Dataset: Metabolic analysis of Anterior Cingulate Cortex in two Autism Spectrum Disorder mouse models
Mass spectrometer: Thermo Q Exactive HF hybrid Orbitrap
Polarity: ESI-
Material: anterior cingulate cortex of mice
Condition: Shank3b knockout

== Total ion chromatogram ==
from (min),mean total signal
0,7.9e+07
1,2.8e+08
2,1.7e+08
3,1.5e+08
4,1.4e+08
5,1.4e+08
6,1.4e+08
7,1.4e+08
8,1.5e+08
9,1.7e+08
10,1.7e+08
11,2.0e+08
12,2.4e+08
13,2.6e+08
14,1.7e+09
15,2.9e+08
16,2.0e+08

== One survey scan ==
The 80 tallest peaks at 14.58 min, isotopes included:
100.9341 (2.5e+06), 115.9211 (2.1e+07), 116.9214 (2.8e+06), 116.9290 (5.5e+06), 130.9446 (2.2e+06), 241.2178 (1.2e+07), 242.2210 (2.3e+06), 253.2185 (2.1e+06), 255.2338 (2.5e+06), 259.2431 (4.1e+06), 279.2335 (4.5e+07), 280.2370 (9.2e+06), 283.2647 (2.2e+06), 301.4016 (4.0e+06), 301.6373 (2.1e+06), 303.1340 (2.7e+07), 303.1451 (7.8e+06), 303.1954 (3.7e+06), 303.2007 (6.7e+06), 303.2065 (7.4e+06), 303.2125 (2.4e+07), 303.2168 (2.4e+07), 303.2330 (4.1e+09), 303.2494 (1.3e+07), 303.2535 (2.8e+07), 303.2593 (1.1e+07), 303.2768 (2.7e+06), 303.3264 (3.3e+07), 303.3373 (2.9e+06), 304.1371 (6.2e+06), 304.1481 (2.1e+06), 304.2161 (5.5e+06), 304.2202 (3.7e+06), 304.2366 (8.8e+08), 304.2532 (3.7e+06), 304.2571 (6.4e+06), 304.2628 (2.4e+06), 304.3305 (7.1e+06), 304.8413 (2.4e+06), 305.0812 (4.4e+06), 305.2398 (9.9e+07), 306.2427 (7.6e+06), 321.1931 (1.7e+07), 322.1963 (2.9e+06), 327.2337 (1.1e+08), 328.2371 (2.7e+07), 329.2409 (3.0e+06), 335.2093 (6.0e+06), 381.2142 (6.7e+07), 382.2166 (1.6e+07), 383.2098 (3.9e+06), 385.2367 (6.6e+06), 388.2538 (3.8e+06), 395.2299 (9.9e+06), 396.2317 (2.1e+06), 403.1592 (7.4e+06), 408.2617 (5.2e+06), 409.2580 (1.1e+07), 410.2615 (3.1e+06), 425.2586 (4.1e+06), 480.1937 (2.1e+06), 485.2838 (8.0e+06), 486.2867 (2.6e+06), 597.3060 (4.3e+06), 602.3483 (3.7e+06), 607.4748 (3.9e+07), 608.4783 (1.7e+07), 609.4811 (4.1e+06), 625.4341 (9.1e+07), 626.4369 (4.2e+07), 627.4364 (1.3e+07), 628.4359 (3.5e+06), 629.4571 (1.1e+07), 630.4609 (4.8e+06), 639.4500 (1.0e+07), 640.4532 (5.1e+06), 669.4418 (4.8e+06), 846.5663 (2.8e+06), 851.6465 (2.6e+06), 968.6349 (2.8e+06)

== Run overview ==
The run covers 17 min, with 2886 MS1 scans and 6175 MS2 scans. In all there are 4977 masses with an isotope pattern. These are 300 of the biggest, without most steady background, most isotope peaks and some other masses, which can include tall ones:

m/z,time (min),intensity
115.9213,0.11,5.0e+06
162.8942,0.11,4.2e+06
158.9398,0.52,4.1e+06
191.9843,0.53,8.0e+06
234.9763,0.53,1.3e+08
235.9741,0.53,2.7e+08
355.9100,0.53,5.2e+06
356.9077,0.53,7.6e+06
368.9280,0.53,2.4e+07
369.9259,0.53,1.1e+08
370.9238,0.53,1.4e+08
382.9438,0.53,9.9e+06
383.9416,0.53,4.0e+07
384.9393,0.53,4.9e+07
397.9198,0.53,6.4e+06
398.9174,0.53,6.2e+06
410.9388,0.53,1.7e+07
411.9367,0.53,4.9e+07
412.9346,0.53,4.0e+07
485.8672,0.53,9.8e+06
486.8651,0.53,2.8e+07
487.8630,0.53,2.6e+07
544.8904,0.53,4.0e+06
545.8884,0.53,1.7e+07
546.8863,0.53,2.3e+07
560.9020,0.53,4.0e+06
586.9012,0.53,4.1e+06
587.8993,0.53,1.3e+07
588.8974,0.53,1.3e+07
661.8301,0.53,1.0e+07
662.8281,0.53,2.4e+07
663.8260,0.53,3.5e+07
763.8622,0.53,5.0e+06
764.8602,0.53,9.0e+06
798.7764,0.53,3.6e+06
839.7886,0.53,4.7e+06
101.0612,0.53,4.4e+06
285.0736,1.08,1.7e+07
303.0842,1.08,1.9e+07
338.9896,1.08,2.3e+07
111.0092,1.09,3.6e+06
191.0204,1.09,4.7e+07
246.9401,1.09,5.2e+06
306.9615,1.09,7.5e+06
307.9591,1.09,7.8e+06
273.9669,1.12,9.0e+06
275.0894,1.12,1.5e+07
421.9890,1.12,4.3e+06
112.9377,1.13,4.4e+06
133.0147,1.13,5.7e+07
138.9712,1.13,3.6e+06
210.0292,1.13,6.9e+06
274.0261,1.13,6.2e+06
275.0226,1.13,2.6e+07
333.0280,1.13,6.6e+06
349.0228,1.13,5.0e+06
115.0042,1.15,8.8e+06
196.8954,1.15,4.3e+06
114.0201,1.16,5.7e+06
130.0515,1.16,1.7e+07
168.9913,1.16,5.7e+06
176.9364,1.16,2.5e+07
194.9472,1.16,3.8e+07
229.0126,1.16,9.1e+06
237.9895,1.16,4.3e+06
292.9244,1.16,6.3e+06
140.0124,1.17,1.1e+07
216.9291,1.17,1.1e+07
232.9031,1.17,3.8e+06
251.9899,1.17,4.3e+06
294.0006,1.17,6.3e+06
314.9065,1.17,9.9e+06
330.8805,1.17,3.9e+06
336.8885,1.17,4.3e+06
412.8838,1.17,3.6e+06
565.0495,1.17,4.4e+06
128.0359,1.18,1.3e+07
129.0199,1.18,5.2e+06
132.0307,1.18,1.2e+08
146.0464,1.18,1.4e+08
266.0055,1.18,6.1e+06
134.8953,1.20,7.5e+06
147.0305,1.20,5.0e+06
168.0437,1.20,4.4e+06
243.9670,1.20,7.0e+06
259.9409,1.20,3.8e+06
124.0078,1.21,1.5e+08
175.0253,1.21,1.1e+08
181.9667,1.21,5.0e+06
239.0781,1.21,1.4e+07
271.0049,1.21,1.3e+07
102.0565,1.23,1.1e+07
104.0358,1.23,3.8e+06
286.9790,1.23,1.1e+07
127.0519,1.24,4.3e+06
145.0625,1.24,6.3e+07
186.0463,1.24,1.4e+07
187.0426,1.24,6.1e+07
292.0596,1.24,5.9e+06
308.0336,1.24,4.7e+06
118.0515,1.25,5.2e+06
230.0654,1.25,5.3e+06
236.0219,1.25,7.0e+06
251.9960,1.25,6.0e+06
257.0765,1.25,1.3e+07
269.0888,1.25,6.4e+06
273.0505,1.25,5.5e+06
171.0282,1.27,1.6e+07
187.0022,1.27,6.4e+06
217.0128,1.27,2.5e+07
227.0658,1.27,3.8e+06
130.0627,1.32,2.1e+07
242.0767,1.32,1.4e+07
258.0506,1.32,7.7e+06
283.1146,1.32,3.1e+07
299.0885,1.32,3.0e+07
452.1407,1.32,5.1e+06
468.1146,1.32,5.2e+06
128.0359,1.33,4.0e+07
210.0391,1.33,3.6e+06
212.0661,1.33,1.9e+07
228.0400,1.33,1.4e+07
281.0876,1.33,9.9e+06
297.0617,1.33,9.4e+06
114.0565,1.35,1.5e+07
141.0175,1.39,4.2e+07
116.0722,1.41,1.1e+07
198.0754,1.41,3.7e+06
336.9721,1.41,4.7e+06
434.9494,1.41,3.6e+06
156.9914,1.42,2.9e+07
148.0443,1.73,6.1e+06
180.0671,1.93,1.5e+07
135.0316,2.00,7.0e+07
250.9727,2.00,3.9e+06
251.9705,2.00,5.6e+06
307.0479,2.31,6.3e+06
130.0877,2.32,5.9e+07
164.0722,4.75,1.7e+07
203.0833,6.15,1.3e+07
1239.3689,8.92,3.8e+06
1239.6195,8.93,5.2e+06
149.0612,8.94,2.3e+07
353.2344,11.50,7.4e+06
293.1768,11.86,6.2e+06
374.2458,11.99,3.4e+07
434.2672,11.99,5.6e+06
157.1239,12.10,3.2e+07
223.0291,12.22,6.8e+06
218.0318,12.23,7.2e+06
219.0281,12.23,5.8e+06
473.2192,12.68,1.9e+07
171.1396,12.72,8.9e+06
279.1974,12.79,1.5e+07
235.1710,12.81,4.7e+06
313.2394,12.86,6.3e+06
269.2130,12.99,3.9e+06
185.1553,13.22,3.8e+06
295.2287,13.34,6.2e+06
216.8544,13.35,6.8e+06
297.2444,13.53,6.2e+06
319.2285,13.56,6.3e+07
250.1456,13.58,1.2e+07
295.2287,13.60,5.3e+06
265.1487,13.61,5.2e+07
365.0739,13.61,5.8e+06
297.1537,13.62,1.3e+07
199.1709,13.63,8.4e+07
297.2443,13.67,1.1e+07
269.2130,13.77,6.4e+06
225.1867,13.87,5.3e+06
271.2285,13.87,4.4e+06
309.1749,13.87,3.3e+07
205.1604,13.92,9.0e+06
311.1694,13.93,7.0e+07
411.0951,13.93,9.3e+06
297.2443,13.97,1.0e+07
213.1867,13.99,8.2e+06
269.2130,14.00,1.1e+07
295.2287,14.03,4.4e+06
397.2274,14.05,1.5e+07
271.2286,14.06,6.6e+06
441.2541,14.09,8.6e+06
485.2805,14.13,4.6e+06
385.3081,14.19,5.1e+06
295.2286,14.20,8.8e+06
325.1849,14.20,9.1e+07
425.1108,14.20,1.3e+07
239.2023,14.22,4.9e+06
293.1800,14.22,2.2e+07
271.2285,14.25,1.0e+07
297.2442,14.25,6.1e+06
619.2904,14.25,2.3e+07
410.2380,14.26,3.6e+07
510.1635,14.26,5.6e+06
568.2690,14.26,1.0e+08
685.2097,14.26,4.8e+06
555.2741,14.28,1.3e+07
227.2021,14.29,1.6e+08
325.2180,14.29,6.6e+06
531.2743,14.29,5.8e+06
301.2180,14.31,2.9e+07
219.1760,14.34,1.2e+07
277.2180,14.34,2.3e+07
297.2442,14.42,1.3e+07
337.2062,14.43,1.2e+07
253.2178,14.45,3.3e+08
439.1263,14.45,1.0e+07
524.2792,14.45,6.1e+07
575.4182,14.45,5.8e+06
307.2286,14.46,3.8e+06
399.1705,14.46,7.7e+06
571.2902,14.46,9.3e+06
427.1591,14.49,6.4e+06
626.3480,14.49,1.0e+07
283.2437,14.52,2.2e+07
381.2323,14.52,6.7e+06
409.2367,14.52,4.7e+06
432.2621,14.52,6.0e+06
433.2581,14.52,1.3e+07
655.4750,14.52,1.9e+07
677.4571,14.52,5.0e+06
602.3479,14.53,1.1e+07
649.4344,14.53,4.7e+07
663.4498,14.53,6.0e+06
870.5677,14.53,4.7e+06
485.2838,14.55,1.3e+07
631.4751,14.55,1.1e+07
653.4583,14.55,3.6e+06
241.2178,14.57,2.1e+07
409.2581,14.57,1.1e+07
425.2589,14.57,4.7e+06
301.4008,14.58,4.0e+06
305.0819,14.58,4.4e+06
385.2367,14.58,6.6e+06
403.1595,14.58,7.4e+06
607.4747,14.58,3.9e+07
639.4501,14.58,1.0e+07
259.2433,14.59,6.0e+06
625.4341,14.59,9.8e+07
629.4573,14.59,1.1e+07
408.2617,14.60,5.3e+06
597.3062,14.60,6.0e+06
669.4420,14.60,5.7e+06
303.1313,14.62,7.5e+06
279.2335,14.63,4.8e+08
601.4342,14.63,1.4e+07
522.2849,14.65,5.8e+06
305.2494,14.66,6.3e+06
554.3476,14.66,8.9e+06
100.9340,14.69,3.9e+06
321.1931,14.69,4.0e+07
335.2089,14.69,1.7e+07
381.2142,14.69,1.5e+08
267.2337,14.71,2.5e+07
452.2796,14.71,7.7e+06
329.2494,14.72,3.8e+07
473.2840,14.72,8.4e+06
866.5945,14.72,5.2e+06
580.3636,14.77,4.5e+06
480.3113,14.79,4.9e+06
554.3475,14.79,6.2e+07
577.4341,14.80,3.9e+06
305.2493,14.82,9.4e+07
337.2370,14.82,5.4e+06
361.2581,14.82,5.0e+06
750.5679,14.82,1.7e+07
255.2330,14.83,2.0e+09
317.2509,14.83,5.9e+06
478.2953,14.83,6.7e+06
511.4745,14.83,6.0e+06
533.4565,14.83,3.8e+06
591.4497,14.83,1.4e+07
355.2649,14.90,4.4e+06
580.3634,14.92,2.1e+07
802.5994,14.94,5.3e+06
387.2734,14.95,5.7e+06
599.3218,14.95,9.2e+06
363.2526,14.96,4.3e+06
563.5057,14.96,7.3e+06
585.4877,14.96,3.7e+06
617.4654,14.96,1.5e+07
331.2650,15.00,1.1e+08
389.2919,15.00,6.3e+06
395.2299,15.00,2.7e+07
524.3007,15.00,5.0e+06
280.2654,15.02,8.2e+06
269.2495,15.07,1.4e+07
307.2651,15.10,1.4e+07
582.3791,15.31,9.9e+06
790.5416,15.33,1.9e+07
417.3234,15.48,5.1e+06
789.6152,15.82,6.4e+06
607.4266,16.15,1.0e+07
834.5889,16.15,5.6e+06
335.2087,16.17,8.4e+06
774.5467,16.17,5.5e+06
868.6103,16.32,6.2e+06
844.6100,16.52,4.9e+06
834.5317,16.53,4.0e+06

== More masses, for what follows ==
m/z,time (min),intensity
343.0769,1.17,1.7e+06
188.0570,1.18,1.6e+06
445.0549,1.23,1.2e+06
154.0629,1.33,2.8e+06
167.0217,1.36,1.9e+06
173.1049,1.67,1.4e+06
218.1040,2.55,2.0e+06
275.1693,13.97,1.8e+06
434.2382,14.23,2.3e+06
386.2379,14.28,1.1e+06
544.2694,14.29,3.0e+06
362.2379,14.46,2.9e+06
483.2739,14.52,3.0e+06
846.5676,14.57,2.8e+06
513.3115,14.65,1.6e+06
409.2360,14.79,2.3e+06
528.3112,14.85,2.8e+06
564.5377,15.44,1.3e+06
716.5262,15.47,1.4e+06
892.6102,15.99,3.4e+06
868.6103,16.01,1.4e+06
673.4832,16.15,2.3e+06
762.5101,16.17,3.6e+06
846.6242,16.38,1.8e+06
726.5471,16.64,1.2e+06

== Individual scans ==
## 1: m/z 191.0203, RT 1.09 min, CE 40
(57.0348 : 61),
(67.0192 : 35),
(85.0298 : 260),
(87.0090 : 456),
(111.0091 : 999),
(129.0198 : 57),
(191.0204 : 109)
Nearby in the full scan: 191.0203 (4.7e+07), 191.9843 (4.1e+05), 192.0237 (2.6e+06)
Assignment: Level 2: Citric acid | C6H8O7 | [M-H]- | O=C(O)CC(O)(CC(=O)O)C(=O)O. Class: Organic acids and derivatives / Carboxylic acids and derivatives.
Annotated peaks: 57.0348 C3H5O-; 85.0298 C4H5O2-; 87.0090 C3H3O3-; 111.0091 C5H3O3- loss of CH4O4; 129.0198 C5H5O4- loss of CH2O3; 191.0204 C6H7O7- precursor

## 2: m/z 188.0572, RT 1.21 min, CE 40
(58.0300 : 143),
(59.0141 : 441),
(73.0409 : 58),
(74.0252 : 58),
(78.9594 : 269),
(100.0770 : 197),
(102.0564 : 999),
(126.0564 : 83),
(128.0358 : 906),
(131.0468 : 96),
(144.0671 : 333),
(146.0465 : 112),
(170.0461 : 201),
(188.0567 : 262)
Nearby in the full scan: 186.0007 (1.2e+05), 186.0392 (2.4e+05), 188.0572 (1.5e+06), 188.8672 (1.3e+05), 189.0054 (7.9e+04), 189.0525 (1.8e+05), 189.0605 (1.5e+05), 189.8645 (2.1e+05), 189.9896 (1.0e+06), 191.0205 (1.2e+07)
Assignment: Neutral formula C7H11NO5 ([M-H]-); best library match N-acetyl-dl-glutamic acid, SMILES CC(O)=NC(CCC(=O)O)C(=O)O.
Annotated peaks: 58.0300 C2H4NO-; 59.0141 C2H3O2- acetate or sugar cross-ring ion; 100.0770 C5H10NO- loss of C2O4; 102.0564 C4H8NO2- loss of C3H2O3; 126.0564 C6H8NO2- loss of CH2O3; 128.0358 C5H6NO3- (piece *CC(N=C(C)O)C(=O)O); 144.0671 C6H10NO3- loss of CO2; 146.0465 C5H8NO4- loss of C2H2O; 170.0461 C7H8NO4- loss of H2O; 188.0567 C7H10NO5- precursor

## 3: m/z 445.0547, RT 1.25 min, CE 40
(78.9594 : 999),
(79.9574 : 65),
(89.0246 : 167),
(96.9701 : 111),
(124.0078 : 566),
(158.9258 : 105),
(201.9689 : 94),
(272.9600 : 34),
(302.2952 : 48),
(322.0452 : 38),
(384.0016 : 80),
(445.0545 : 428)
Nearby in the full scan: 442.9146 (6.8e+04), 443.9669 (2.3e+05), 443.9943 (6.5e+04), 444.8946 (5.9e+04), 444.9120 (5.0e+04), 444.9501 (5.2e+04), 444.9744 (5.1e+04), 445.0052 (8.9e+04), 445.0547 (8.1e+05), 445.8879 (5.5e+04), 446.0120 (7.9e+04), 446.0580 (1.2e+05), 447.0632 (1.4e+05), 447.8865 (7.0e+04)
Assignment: Formula C11H20N4O11P2, ion [M-H]-. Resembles Cdp-ethanolamine (NCCOP(=O)(O)OP(=O)(O)OCC1OC(n2ccc(N)nc2=O)C(O)C1O) but not peak for peak; possibly an isomer.
Annotated peaks: 78.9594 O3P-; 96.9701 H2O4P-; 201.9689 C2H6NO6P2-; 322.0452 C9H13N3O8P-; 384.0016 C9H12N3O10P2- loss of C2H7NO; 445.0545 C11H19N4O11P2- precursor

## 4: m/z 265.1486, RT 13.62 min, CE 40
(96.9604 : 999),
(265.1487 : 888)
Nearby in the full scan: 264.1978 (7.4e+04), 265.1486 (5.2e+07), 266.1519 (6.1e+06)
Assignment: [M-H]- of C12H26O4S; probably Dodecyl sulfate, CCCCCCCCCCCCOS(=O)(=O)O or a near isomer. Confidence 0.79. Likely class: Organic sulfuric acids and derivatives.
Annotated peaks: 96.9604 HO4S-; 265.1487 C12H25O4S- precursor

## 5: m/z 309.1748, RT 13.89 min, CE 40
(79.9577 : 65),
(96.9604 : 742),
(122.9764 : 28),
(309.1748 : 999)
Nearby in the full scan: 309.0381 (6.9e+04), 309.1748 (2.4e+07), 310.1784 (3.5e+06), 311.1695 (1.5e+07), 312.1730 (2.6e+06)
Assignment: [M-H]- of C14H30O5S; probably C12-ae1s (tentative), CCCCCCCCCCCCOCCOS(=O)(=O)O or a near isomer. Confidence 0.81. Likely class: Organic sulfuric acids and derivatives.
Annotated peaks: 96.9604 HO4S-; 309.1748 C14H29O5S- precursor

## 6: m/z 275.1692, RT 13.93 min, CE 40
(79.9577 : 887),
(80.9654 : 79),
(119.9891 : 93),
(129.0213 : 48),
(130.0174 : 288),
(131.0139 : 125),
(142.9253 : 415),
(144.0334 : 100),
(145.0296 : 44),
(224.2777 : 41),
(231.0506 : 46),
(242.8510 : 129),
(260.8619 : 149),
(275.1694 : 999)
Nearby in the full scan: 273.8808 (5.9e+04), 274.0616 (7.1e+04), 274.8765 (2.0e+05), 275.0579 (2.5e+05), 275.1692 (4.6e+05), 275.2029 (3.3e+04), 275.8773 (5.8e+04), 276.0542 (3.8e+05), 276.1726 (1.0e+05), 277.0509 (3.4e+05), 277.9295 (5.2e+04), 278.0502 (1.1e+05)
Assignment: Tentatively tetradec-1-ene-1-sulfonic acid, CCCCCCCCCCCCC=CS(=O)(=O)O or a related isomer (C14H28O3S, [M-H]-). The spectrum may be mixed.

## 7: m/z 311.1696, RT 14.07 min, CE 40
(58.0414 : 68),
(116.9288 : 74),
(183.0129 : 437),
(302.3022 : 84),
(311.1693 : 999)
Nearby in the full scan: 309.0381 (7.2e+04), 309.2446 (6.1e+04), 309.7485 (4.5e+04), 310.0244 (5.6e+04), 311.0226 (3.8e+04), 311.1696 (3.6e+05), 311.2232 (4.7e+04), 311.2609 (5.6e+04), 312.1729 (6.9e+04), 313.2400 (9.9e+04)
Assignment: [M-H]- of C17H28O3S; probably C11-LAS, CCCCCCC(CCCC)c1ccc(S(=O)(=O)O)cc1 or a near isomer. Confidence 0.78.
Ranked candidates for C17H28O3S [M-H]-: 0.35 C11-LAS, CCCCCCC(CCCC)c1ccc(S(=O)(=O)O)cc1; 0.12 4-undecan-3-ylbenzenesulfonic acid, CCCCCCCCC(CC)c1ccc(S(=O)(=O)O)cc1; 0.05 4-undecylbenzenesulfonic acid, CCCCCCCCCCCc1ccc(S(=O)(=O)O)cc1; 0.48 something else
Annotated peaks: 183.0129 C8H7O3S-; 311.1693 C17H27O3S- precursor

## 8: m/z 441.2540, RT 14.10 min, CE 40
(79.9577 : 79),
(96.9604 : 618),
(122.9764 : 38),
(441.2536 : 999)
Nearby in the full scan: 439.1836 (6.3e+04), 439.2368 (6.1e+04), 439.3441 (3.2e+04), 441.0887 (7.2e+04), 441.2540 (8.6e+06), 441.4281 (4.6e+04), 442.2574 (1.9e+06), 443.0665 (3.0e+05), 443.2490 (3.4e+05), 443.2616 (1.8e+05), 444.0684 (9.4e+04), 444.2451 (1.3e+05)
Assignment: Tentatively CCCCCCCCCCCCOCCOCCOCCOCCOS(=O)(=O)O or a related isomer (C20H42O8S, [M-H]-). Confidence 0.59. Likely class: Organic sulfuric acids and derivatives.
Annotated peaks: 96.9604 HO4S-; 122.9764 C2H3O4S-; 441.2536 C20H41O8S- precursor

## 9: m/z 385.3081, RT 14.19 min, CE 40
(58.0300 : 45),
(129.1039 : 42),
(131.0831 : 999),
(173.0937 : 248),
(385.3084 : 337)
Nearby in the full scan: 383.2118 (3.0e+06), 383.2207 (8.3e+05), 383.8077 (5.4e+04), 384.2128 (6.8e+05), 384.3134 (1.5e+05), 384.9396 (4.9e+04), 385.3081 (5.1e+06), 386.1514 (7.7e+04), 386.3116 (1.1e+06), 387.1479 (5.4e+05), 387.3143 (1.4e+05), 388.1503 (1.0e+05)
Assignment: [M-H]- of C21H42N2O4; probably 3-hydroxyhexadecanoyl ornithine, CCCCCCCCCCCCCC(O)CC(=O)NC(CCCN)C(=O)O or a near isomer. Confidence 0.83. Likely class: Carboxylic acids and derivatives.
Ranked candidates for C21H42N2O4 [M-H]-: 0.50 3-hydroxyhexadecanoyl ornithine, CCCCCCCCCCCCCC(O)CC(=O)NC(CCCN)C(=O)O; 0.50 something else
Annotated peaks: 58.0300 C2H4NO-; 129.1039 C6H13N2O-; 131.0831 C5H11N2O2-; 173.0937 C7H13N2O3-; 385.3084 C21H41N2O4- precursor

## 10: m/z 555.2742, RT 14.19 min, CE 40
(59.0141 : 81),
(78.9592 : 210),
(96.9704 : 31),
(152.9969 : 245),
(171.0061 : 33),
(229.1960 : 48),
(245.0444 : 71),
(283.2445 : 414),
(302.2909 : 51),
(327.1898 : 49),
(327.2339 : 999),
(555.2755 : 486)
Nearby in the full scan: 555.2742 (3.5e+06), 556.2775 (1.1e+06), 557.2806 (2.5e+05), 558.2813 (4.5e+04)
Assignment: LPG 22:6, C28H45O9P, [M-H]-; lysophosphatidylglycerol by its class-specific fragments.
Annotated peaks: 59.0141 C2H3O2-; 78.9592 O3P-; 152.9969 C3H6O5P-; 229.1960 C17H25-; 245.0444 C6H14O8P-; 283.2445 C21H31-; 327.2339 C22H31O2-; 555.2755 C28H44O9P- precursor

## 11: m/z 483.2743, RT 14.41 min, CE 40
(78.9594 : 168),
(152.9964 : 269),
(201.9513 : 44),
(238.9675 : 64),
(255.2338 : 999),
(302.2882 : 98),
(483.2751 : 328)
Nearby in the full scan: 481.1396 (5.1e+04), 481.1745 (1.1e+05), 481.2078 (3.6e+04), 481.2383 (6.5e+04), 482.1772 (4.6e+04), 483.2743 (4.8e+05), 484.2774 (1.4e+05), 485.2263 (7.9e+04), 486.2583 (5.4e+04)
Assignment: Probably LPG 16:0, C22H45O9P, as [M-H]-. Confidence 0.79.
Annotated peaks: 78.9594 O3P-; 152.9964 C3H6O5P-; 255.2338 C16H31O2-; 483.2751 C22H44O9P- precursor

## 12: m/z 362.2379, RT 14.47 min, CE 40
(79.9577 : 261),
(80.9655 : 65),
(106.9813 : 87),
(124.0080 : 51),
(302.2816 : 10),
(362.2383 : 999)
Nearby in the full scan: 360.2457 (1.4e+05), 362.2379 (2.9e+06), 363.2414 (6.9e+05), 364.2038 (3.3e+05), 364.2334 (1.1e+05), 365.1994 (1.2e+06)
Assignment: [M-H]- of C18H37NO4S; probably Tau-C16:0, CCCCCCCCCCCCCCCC(=O)NCCS(=O)(=O)O or a near isomer. Confidence 0.81.
Annotated peaks: 80.9655 HO3S-; 106.9813 C2H3O3S-; 124.0080 C2H6NO3S-; 362.2383 C18H36NO4S- precursor

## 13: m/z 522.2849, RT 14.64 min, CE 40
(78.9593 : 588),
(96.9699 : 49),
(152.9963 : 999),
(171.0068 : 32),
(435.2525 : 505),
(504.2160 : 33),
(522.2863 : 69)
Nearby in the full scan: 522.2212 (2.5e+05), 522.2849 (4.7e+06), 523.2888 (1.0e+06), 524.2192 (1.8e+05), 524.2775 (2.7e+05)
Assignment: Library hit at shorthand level: LPS 18:1 | C24H46NO9P | [M-H]-. Belongs to lysophosphatidylserine.
Annotated peaks: 78.9593 O3P-; 96.9699 H2O4P-; 152.9963 C3H6O5P-; 171.0068 C3H8O6P-; 435.2525 C21H40O7P- loss of C3H5NO2; 522.2863 C24H45NO9P- precursor

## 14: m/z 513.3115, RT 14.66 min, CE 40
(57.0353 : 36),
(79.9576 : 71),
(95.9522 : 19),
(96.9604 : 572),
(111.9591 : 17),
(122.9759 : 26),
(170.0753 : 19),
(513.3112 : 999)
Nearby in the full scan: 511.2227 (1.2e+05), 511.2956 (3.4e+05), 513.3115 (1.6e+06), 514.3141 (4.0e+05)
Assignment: Tentatively CCCCCCCCCCCCCCOCCOCCOCCOCCOCCOS(=O)(=O)O or a related isomer (C24H50O9S, [M-H]-). Confidence 0.51. Likely class: Organic sulfuric acids and derivatives.
Ranked candidates for C24H50O9S [M-H]-: 0.26 CCCCCCCCCCCCCCOCCOCCOCCOCCOCCOS(=O)(=O)O; 0.04 CCCCCCCCCCCCOCC(C)OCC(C)OCCOCCOCCOS(=O)(=O)O (in silico); 0.70 something else
Annotated peaks: 57.0353 C3H5O-; 96.9604 HO4S-; 122.9759 C2H3O4S-; 513.3112 C24H49O9S- precursor

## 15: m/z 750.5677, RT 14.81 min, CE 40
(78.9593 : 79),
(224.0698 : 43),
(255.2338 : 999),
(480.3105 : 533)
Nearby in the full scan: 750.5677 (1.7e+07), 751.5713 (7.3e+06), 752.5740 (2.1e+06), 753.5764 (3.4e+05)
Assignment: A weak lead: PC O-31:0, C39H80NO7P, [M+HCOO]-. Confidence 0.57.
Annotated peaks: 78.9593 O3P-; 224.0698 C7H15NO5P-; 255.2338 C16H31O2-; 480.3105 C23H47NO7P-

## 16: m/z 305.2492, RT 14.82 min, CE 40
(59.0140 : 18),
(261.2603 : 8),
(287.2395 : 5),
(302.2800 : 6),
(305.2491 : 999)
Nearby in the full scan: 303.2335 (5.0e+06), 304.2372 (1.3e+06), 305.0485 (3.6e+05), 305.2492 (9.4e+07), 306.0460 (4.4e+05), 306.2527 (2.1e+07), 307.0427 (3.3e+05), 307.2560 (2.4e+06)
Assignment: Probably FA 20:3, C20H34O2, as [M-H]-. Confidence 0.71.
Annotated peaks: 59.0140 C2H3O2-; 261.2603 C19H33- loss of CO2; 287.2395 C20H31O- loss of H2O; 305.2491 C20H33O2- precursor

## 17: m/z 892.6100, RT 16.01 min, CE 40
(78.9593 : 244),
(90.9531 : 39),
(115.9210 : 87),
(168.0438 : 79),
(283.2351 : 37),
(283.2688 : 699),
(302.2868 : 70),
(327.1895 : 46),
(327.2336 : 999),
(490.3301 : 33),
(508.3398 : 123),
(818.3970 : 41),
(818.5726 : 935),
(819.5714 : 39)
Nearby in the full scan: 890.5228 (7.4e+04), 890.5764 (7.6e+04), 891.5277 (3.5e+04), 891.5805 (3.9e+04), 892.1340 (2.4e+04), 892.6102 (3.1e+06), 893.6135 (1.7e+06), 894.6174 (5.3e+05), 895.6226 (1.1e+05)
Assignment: PC 40:6, C48H84NO8P, [M+CH3COO]- (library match). (phosphatidylcholine).
Annotated peaks: 168.0438 C4H11NO4P-; 327.2336 C22H31O2-; 818.5726 C47H81NO8P- loss of C3H6O2

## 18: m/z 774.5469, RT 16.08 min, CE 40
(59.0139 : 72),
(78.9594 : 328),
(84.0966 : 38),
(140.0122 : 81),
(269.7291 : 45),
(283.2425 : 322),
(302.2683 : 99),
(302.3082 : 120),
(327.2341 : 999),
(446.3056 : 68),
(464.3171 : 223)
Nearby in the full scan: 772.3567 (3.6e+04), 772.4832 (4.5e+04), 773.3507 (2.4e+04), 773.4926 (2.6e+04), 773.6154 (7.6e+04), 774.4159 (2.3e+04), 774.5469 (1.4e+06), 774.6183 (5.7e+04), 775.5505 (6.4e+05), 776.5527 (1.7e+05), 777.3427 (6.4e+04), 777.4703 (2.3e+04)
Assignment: A weak lead: PE O-40:7, C45H78NO7P, [M-H]-. Confidence 0.57.
Annotated peaks: 59.0139 C2H3O2-; 78.9594 O3P-; 140.0122 C2H7NO4P-; 302.3082 C18H40NO2-; 327.2341 C22H31O2-; 446.3056 C23H45NO5P-

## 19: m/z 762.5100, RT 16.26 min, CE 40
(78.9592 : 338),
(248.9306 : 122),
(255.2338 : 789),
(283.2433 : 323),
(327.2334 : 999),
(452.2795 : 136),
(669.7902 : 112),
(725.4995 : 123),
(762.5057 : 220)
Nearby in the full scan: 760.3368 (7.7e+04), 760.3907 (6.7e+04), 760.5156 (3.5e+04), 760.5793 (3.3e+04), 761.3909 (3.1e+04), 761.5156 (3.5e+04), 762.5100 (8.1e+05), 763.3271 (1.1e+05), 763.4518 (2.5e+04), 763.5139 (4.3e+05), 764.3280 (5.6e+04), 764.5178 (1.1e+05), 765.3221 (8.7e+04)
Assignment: [M-H]- of PE 38:6, C43H74NO8P. Confidence 0.93.
Annotated peaks: 78.9592 O3P-; 255.2338 C16H31O2-; 283.2433 C21H31-; 327.2334 C22H31O2-; 452.2795 C21H43NO7P-; 762.5057 C43H73NO8P- precursor

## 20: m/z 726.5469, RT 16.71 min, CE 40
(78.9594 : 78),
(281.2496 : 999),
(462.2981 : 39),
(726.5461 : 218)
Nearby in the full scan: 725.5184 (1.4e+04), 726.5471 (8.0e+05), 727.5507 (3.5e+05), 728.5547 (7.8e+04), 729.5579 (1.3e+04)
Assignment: [M-H]- of PE O-36:3, C41H78NO7P. Confidence 0.94.
Annotated peaks: 78.9594 O3P-; 281.2496 C18H33O2-; 726.5461 C41H77NO7P- precursor

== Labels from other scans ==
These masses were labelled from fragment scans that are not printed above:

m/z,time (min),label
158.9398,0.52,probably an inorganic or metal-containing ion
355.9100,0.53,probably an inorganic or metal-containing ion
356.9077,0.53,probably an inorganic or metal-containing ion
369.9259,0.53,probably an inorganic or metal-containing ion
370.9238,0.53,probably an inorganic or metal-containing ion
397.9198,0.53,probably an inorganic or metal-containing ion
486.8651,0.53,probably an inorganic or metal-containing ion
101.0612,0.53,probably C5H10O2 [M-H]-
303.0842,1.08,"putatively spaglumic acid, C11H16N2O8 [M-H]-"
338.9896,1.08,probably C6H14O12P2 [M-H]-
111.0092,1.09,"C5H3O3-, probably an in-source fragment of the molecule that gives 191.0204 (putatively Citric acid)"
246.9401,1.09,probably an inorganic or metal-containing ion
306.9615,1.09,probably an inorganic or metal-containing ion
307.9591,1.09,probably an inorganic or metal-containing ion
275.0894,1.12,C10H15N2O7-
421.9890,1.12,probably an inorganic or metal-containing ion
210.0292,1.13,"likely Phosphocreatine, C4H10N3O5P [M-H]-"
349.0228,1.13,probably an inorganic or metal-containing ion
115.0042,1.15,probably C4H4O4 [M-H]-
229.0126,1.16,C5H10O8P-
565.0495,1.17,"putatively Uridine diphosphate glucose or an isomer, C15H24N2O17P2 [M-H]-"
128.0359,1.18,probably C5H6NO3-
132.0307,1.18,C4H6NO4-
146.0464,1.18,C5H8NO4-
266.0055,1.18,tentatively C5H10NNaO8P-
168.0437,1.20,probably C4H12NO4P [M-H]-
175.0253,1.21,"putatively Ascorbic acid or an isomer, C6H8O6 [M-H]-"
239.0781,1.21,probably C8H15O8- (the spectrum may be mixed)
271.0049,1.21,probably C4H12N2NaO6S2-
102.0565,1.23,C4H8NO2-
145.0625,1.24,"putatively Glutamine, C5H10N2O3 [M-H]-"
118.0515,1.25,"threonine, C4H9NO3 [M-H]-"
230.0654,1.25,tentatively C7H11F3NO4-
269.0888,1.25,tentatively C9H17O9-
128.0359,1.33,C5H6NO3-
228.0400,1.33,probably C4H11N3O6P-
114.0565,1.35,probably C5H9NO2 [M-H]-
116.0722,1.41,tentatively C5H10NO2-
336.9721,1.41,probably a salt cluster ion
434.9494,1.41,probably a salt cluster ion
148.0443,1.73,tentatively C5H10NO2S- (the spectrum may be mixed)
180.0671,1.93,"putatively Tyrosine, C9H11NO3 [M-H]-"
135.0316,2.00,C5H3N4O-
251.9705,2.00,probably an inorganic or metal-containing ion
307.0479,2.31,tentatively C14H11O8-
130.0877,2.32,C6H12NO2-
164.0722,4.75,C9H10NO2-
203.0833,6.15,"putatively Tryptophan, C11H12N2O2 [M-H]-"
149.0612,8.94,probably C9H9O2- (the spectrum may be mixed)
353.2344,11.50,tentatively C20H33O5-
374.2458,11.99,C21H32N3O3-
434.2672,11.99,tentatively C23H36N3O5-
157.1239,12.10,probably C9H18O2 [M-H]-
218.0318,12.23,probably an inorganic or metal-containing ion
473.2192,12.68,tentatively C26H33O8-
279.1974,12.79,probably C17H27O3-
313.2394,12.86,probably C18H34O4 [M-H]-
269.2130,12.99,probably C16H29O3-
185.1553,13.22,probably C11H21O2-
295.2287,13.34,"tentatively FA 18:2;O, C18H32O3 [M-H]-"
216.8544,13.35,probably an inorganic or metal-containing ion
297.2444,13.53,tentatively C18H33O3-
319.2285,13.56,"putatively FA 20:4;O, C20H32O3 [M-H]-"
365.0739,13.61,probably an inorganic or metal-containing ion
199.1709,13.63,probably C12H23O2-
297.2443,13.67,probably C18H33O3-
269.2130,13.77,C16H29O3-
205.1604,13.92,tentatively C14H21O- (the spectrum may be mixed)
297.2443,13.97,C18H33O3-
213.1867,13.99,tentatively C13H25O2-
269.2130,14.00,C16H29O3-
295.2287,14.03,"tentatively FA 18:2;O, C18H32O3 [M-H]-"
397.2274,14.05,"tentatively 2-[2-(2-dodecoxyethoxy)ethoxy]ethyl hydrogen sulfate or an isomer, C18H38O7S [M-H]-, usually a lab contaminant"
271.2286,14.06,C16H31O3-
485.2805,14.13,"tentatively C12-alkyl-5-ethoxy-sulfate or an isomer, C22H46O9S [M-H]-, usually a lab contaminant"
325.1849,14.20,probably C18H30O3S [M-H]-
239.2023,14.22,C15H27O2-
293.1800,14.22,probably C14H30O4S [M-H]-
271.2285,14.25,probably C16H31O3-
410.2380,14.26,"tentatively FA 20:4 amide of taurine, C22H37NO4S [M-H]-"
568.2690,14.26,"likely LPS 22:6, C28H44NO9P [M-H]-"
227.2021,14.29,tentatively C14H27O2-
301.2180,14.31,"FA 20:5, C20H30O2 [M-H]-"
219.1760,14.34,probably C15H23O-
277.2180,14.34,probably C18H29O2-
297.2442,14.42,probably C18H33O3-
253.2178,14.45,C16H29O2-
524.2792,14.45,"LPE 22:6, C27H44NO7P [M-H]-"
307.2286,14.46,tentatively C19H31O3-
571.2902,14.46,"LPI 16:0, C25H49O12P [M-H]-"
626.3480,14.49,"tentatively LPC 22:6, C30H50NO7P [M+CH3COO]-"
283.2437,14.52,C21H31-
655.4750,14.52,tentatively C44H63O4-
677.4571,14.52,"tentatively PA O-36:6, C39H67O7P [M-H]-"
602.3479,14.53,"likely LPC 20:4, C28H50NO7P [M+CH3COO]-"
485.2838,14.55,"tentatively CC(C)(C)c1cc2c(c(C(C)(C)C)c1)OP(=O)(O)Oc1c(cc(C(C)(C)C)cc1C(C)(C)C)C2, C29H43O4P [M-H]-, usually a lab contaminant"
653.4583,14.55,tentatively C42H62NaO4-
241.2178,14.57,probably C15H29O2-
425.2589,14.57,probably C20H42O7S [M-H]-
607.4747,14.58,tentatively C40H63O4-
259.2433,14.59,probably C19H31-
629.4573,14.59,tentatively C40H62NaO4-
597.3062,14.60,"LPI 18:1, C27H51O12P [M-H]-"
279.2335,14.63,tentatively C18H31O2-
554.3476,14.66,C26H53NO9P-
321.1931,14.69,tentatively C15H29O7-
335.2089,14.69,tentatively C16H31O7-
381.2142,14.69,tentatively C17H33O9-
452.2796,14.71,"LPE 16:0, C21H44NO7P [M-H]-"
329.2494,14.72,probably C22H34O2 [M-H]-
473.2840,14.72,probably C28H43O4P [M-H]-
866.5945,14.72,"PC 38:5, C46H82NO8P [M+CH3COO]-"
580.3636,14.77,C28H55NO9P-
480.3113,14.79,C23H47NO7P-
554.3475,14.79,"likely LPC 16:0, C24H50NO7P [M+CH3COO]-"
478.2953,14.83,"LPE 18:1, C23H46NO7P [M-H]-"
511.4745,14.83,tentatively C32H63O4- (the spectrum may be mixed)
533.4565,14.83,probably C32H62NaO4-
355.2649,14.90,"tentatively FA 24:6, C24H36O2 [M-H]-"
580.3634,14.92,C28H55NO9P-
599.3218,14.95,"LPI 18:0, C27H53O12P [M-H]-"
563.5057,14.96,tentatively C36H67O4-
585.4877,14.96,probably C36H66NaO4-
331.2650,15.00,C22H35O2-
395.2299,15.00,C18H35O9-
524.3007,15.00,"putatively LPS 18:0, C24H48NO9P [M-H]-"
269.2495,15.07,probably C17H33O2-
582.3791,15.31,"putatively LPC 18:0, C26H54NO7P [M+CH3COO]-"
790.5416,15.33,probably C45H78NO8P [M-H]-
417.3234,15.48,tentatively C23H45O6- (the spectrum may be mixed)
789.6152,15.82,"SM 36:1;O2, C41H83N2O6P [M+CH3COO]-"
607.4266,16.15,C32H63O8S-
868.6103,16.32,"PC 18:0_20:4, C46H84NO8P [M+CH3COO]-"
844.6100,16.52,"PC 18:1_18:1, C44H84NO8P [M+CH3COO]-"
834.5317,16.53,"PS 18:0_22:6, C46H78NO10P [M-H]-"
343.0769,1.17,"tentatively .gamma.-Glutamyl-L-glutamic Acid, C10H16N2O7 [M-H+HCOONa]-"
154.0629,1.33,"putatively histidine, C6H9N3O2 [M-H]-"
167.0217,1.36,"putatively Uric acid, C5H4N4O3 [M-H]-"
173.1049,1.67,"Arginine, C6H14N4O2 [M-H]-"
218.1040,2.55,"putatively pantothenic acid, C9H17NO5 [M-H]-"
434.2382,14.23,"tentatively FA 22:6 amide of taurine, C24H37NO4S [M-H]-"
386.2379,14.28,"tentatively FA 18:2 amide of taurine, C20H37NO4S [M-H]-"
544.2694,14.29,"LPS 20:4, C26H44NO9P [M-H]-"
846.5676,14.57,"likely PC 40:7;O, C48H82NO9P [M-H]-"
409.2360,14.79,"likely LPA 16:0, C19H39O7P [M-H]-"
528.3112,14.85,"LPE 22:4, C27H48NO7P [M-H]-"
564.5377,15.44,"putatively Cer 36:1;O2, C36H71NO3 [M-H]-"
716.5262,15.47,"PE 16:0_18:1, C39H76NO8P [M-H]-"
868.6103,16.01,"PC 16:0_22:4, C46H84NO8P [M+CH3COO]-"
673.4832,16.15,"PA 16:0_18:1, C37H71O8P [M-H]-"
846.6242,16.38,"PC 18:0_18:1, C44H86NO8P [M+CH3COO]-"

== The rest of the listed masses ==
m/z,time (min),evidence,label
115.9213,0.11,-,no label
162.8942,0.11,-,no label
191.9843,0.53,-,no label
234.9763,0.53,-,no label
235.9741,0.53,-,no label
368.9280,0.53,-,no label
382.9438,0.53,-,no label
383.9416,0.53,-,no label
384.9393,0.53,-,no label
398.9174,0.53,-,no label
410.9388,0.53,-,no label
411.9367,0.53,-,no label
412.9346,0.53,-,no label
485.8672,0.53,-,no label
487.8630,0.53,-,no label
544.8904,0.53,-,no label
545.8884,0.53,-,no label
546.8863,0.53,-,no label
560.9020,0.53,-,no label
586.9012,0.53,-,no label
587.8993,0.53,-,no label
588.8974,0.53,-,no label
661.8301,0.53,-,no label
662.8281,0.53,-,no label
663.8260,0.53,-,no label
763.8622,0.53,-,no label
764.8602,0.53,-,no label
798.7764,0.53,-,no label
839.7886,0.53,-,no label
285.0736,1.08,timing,probably [M-H-H2O]- of the molecule that gives 303.0842 (putatively spaglumic acid)
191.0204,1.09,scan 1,"putatively Citric acid, C6H8O7 [M-H]-"
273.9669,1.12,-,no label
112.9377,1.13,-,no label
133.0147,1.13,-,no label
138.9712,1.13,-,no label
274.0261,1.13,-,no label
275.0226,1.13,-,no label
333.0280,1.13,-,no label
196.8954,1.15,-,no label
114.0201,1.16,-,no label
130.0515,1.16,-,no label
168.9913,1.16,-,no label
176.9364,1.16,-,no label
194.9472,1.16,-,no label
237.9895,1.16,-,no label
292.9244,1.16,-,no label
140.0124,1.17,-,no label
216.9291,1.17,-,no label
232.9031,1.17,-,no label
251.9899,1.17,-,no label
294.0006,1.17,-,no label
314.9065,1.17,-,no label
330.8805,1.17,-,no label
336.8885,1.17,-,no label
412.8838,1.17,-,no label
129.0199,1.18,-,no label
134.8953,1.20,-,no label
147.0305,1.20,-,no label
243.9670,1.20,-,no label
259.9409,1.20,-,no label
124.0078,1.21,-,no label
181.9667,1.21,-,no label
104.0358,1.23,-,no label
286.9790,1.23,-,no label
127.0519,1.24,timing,probably [M-H-H2O]- of the molecule that gives 145.0625 (putatively Glutamine)
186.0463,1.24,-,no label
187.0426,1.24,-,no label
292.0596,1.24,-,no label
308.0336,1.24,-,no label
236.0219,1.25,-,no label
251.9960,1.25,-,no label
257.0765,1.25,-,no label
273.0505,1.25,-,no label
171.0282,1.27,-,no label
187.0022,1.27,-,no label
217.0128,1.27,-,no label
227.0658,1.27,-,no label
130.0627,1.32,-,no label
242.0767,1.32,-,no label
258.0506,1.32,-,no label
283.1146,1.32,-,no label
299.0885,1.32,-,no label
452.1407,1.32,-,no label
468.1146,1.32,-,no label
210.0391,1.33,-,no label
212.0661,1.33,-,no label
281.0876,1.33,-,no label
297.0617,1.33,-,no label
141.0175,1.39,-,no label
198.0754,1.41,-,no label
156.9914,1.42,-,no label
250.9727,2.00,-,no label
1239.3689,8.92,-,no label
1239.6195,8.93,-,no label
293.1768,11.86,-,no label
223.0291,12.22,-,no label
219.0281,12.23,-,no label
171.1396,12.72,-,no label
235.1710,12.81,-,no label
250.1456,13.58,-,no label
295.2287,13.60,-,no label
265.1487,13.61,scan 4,"likely Dodecyl sulfate or an isomer, C12H26O4S [M-H]-, usually a lab contaminant"
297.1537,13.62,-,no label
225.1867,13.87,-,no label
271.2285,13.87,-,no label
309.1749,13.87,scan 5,"likely C12-ae1s (tentative) or an isomer, C14H30O5S [M-H]-, usually a lab contaminant"
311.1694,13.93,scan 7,"likely C11-LAS or an isomer, C17H28O3S [M-H]-, usually a lab contaminant"
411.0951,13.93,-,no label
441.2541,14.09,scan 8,"tentatively CCCCCCCCCCCCOCCOCCOCCOCCOS(=O)(=O)O or an isomer, C20H42O8S [M-H]-, usually a lab contaminant"
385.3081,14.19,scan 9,"likely 3-hydroxyhexadecanoyl ornithine or an isomer, C21H42N2O4 [M-H]-"
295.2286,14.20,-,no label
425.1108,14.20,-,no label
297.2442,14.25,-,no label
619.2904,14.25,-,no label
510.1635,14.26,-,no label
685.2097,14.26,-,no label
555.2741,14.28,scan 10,"LPG 22:6, C28H45O9P [M-H]-"
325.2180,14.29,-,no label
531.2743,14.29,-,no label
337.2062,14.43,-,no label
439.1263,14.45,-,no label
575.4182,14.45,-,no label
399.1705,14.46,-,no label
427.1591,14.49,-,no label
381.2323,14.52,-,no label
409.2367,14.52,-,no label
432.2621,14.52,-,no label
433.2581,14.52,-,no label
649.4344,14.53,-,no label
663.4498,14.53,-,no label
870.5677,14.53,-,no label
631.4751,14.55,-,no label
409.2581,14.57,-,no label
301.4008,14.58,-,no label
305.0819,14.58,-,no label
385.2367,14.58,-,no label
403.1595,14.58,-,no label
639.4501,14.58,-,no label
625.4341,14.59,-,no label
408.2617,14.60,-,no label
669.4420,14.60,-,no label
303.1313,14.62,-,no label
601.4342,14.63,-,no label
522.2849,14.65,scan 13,"putatively LPS 18:1, C24H46NO9P [M-H]-"
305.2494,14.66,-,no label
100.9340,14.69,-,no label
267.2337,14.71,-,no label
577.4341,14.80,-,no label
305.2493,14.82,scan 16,"likely FA 20:3, C20H34O2 [M-H]-"
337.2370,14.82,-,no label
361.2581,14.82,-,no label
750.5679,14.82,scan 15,"tentatively PC O-31:0, C39H80NO7P [M+HCOO]-"
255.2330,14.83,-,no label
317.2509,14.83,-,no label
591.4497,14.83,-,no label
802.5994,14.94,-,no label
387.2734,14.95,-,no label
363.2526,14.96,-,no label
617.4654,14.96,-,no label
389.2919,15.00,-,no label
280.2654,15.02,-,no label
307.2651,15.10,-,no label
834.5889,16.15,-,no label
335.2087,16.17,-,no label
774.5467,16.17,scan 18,"tentatively PE O-40:7, C45H78NO7P [M-H]-"
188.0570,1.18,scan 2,"putatively N-acetyl-dl-glutamic acid, C7H11NO5 [M-H]-"
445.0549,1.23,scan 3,"tentatively Cdp-ethanolamine or an isomer, C11H20N4O11P2 [M-H]-"
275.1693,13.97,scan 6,"tentatively tetradec-1-ene-1-sulfonic acid or an isomer, C14H28O3S [M-H]- (the spectrum may be mixed), usually a lab contaminant"
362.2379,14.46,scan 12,"likely Tau-C16:0 or an isomer, C18H37NO4S [M-H]-"
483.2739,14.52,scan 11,"likely LPG 16:0, C22H45O9P [M-H]-"
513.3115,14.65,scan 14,"tentatively CCCCCCCCCCCCCCOCCOCCOCCOCCOCCOS(=O)(=O)O or an isomer, C24H50O9S [M-H]-, usually a lab contaminant"
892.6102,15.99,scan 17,"putatively PC 40:6, C48H84NO8P [M+CH3COO]-"
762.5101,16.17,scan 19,"PE 38:6, C43H74NO8P [M-H]-"
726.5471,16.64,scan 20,"PE O-36:3, C41H78NO7P [M-H]-"

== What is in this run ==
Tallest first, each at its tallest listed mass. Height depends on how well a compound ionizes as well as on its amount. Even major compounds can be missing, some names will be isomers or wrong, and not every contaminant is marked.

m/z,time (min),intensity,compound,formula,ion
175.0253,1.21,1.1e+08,putatively Ascorbic acid or an isomer,C6H8O6,[M-H]-
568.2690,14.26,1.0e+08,likely LPS 22:6,C28H44NO9P,[M-H]-
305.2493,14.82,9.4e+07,likely FA 20:3,C20H34O2,[M-H]-
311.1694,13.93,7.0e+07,"likely C11-LAS or an isomer, usually a lab contaminant",C17H28O3S,[M-H]-
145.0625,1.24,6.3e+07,putatively Glutamine,C5H10N2O3,[M-H]-
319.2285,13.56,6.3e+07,putatively FA 20:4;O,C20H32O3,[M-H]-
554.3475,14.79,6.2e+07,likely LPC 16:0,C24H50NO7P,[M+CH3COO]-
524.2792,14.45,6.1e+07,LPE 22:6,C27H44NO7P,[M-H]-
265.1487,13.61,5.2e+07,"likely Dodecyl sulfate or an isomer, usually a lab contaminant",C12H26O4S,[M-H]-
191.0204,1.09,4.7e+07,putatively Citric acid,C6H8O7,[M-H]-
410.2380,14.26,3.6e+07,tentatively FA 20:4 amide of taurine,C22H37NO4S,[M-H]-
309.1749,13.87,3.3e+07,"likely C12-ae1s (tentative) or an isomer, usually a lab contaminant",C14H30O5S,[M-H]-
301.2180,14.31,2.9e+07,FA 20:5,C20H30O2,[M-H]-
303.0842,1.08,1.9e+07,putatively spaglumic acid,C11H16N2O8,[M-H]-
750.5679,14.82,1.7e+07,tentatively PC O-31:0,C39H80NO7P,[M+HCOO]-
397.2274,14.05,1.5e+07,"tentatively 2-[2-(2-dodecoxyethoxy)ethoxy]ethyl hydrogen sulfate or an isomer, usually a lab contaminant",C18H38O7S,[M-H]-
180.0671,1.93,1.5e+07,putatively Tyrosine,C9H11NO3,[M-H]-
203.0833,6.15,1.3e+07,putatively Tryptophan,C11H12N2O2,[M-H]-
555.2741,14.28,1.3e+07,LPG 22:6,C28H45O9P,[M-H]-
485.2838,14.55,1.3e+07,"tentatively CC(C)(C)c1cc2c(c(C(C)(C)C)c1)OP(=O)(O)Oc1c(cc(C(C)(C)C)cc1C(C)(C)C)C2, usually a lab contaminant",C29H43O4P,[M-H]-
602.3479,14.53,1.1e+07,likely LPC 20:4,C28H50NO7P,[M+CH3COO]-
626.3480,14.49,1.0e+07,tentatively LPC 22:6,C30H50NO7P,[M+CH3COO]-
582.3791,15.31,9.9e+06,putatively LPC 18:0,C26H54NO7P,[M+CH3COO]-
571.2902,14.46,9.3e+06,LPI 16:0,C25H49O12P,[M-H]-
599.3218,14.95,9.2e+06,LPI 18:0,C27H53O12P,[M-H]-
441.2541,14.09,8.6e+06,"tentatively CCCCCCCCCCCCOCCOCCOCCOCCOS(=O)(=O)O or an isomer, usually a lab contaminant",C20H42O8S,[M-H]-
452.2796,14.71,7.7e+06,LPE 16:0,C21H44NO7P,[M-H]-
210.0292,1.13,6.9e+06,likely Phosphocreatine,C4H10N3O5P,[M-H]-
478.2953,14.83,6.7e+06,LPE 18:1,C23H46NO7P,[M-H]-
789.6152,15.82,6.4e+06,SM 36:1;O2,C41H83N2O6P,[M+CH3COO]-
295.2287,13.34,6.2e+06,tentatively FA 18:2;O,C18H32O3,[M-H]-
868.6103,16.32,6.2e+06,PC 18:0_20:4,C46H84NO8P,[M+CH3COO]-
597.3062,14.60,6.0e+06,LPI 18:1,C27H51O12P,[M-H]-
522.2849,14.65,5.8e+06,putatively LPS 18:1,C24H46NO9P,[M-H]-
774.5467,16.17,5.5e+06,tentatively PE O-40:7,C45H78NO7P,[M-H]-
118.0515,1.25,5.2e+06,threonine,C4H9NO3,[M-H]-
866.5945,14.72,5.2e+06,PC 38:5,C46H82NO8P,[M+CH3COO]-
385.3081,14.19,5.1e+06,likely 3-hydroxyhexadecanoyl ornithine or an isomer,C21H42N2O4,[M-H]-
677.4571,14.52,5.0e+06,tentatively PA O-36:6,C39H67O7P,[M-H]-
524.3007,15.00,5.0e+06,putatively LPS 18:0,C24H48NO9P,[M-H]-
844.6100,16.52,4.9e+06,PC 18:1_18:1,C44H84NO8P,[M+CH3COO]-
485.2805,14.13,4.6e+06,"tentatively C12-alkyl-5-ethoxy-sulfate or an isomer, usually a lab contaminant",C22H46O9S,[M-H]-
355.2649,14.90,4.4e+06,tentatively FA 24:6,C24H36O2,[M-H]-
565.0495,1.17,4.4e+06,putatively Uridine diphosphate glucose or an isomer,C15H24N2O17P2,[M-H]-
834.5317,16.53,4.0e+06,PS 18:0_22:6,C46H78NO10P,[M-H]-
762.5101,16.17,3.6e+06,PE 38:6,C43H74NO8P,[M-H]-
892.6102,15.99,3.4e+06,putatively PC 40:6,C48H84NO8P,[M+CH3COO]-
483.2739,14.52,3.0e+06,likely LPG 16:0,C22H45O9P,[M-H]-
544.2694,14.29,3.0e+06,LPS 20:4,C26H44NO9P,[M-H]-
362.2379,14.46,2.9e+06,likely Tau-C16:0 or an isomer,C18H37NO4S,[M-H]-
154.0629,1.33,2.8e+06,putatively histidine,C6H9N3O2,[M-H]-
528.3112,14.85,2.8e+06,LPE 22:4,C27H48NO7P,[M-H]-
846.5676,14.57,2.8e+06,likely PC 40:7;O,C48H82NO9P,[M-H]-
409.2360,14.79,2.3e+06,likely LPA 16:0,C19H39O7P,[M-H]-
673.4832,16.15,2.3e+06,PA 16:0_18:1,C37H71O8P,[M-H]-
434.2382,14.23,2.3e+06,tentatively FA 22:6 amide of taurine,C24H37NO4S,[M-H]-
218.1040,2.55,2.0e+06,putatively pantothenic acid,C9H17NO5,[M-H]-
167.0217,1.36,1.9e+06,putatively Uric acid,C5H4N4O3,[M-H]-
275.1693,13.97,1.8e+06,"tentatively tetradec-1-ene-1-sulfonic acid or an isomer (the spectrum may be mixed), usually a lab contaminant",C14H28O3S,[M-H]-
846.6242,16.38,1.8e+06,PC 18:0_18:1,C44H86NO8P,[M+CH3COO]-
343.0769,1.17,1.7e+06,tentatively .gamma.-Glutamyl-L-glutamic Acid,C10H16N2O7,[M-H+HCOONa]-
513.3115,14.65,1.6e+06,"tentatively CCCCCCCCCCCCCCOCCOCCOCCOCCOCCOS(=O)(=O)O or an isomer, usually a lab contaminant",C24H50O9S,[M-H]-
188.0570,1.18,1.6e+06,putatively N-acetyl-dl-glutamic acid,C7H11NO5,[M-H]-
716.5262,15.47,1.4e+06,PE 16:0_18:1,C39H76NO8P,[M-H]-
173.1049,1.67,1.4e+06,Arginine,C6H14N4O2,[M-H]-
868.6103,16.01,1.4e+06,PC 16:0_22:4,C46H84NO8P,[M+CH3COO]-
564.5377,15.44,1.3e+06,putatively Cer 36:1;O2,C36H71NO3,[M-H]-
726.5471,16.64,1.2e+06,PE O-36:3,C41H78NO7P,[M-H]-
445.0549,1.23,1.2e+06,tentatively Cdp-ethanolamine or an isomer,C11H20N4O11P2,[M-H]-
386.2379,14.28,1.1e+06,tentatively FA 18:2 amide of taurine,C20H37NO4S,[M-H]-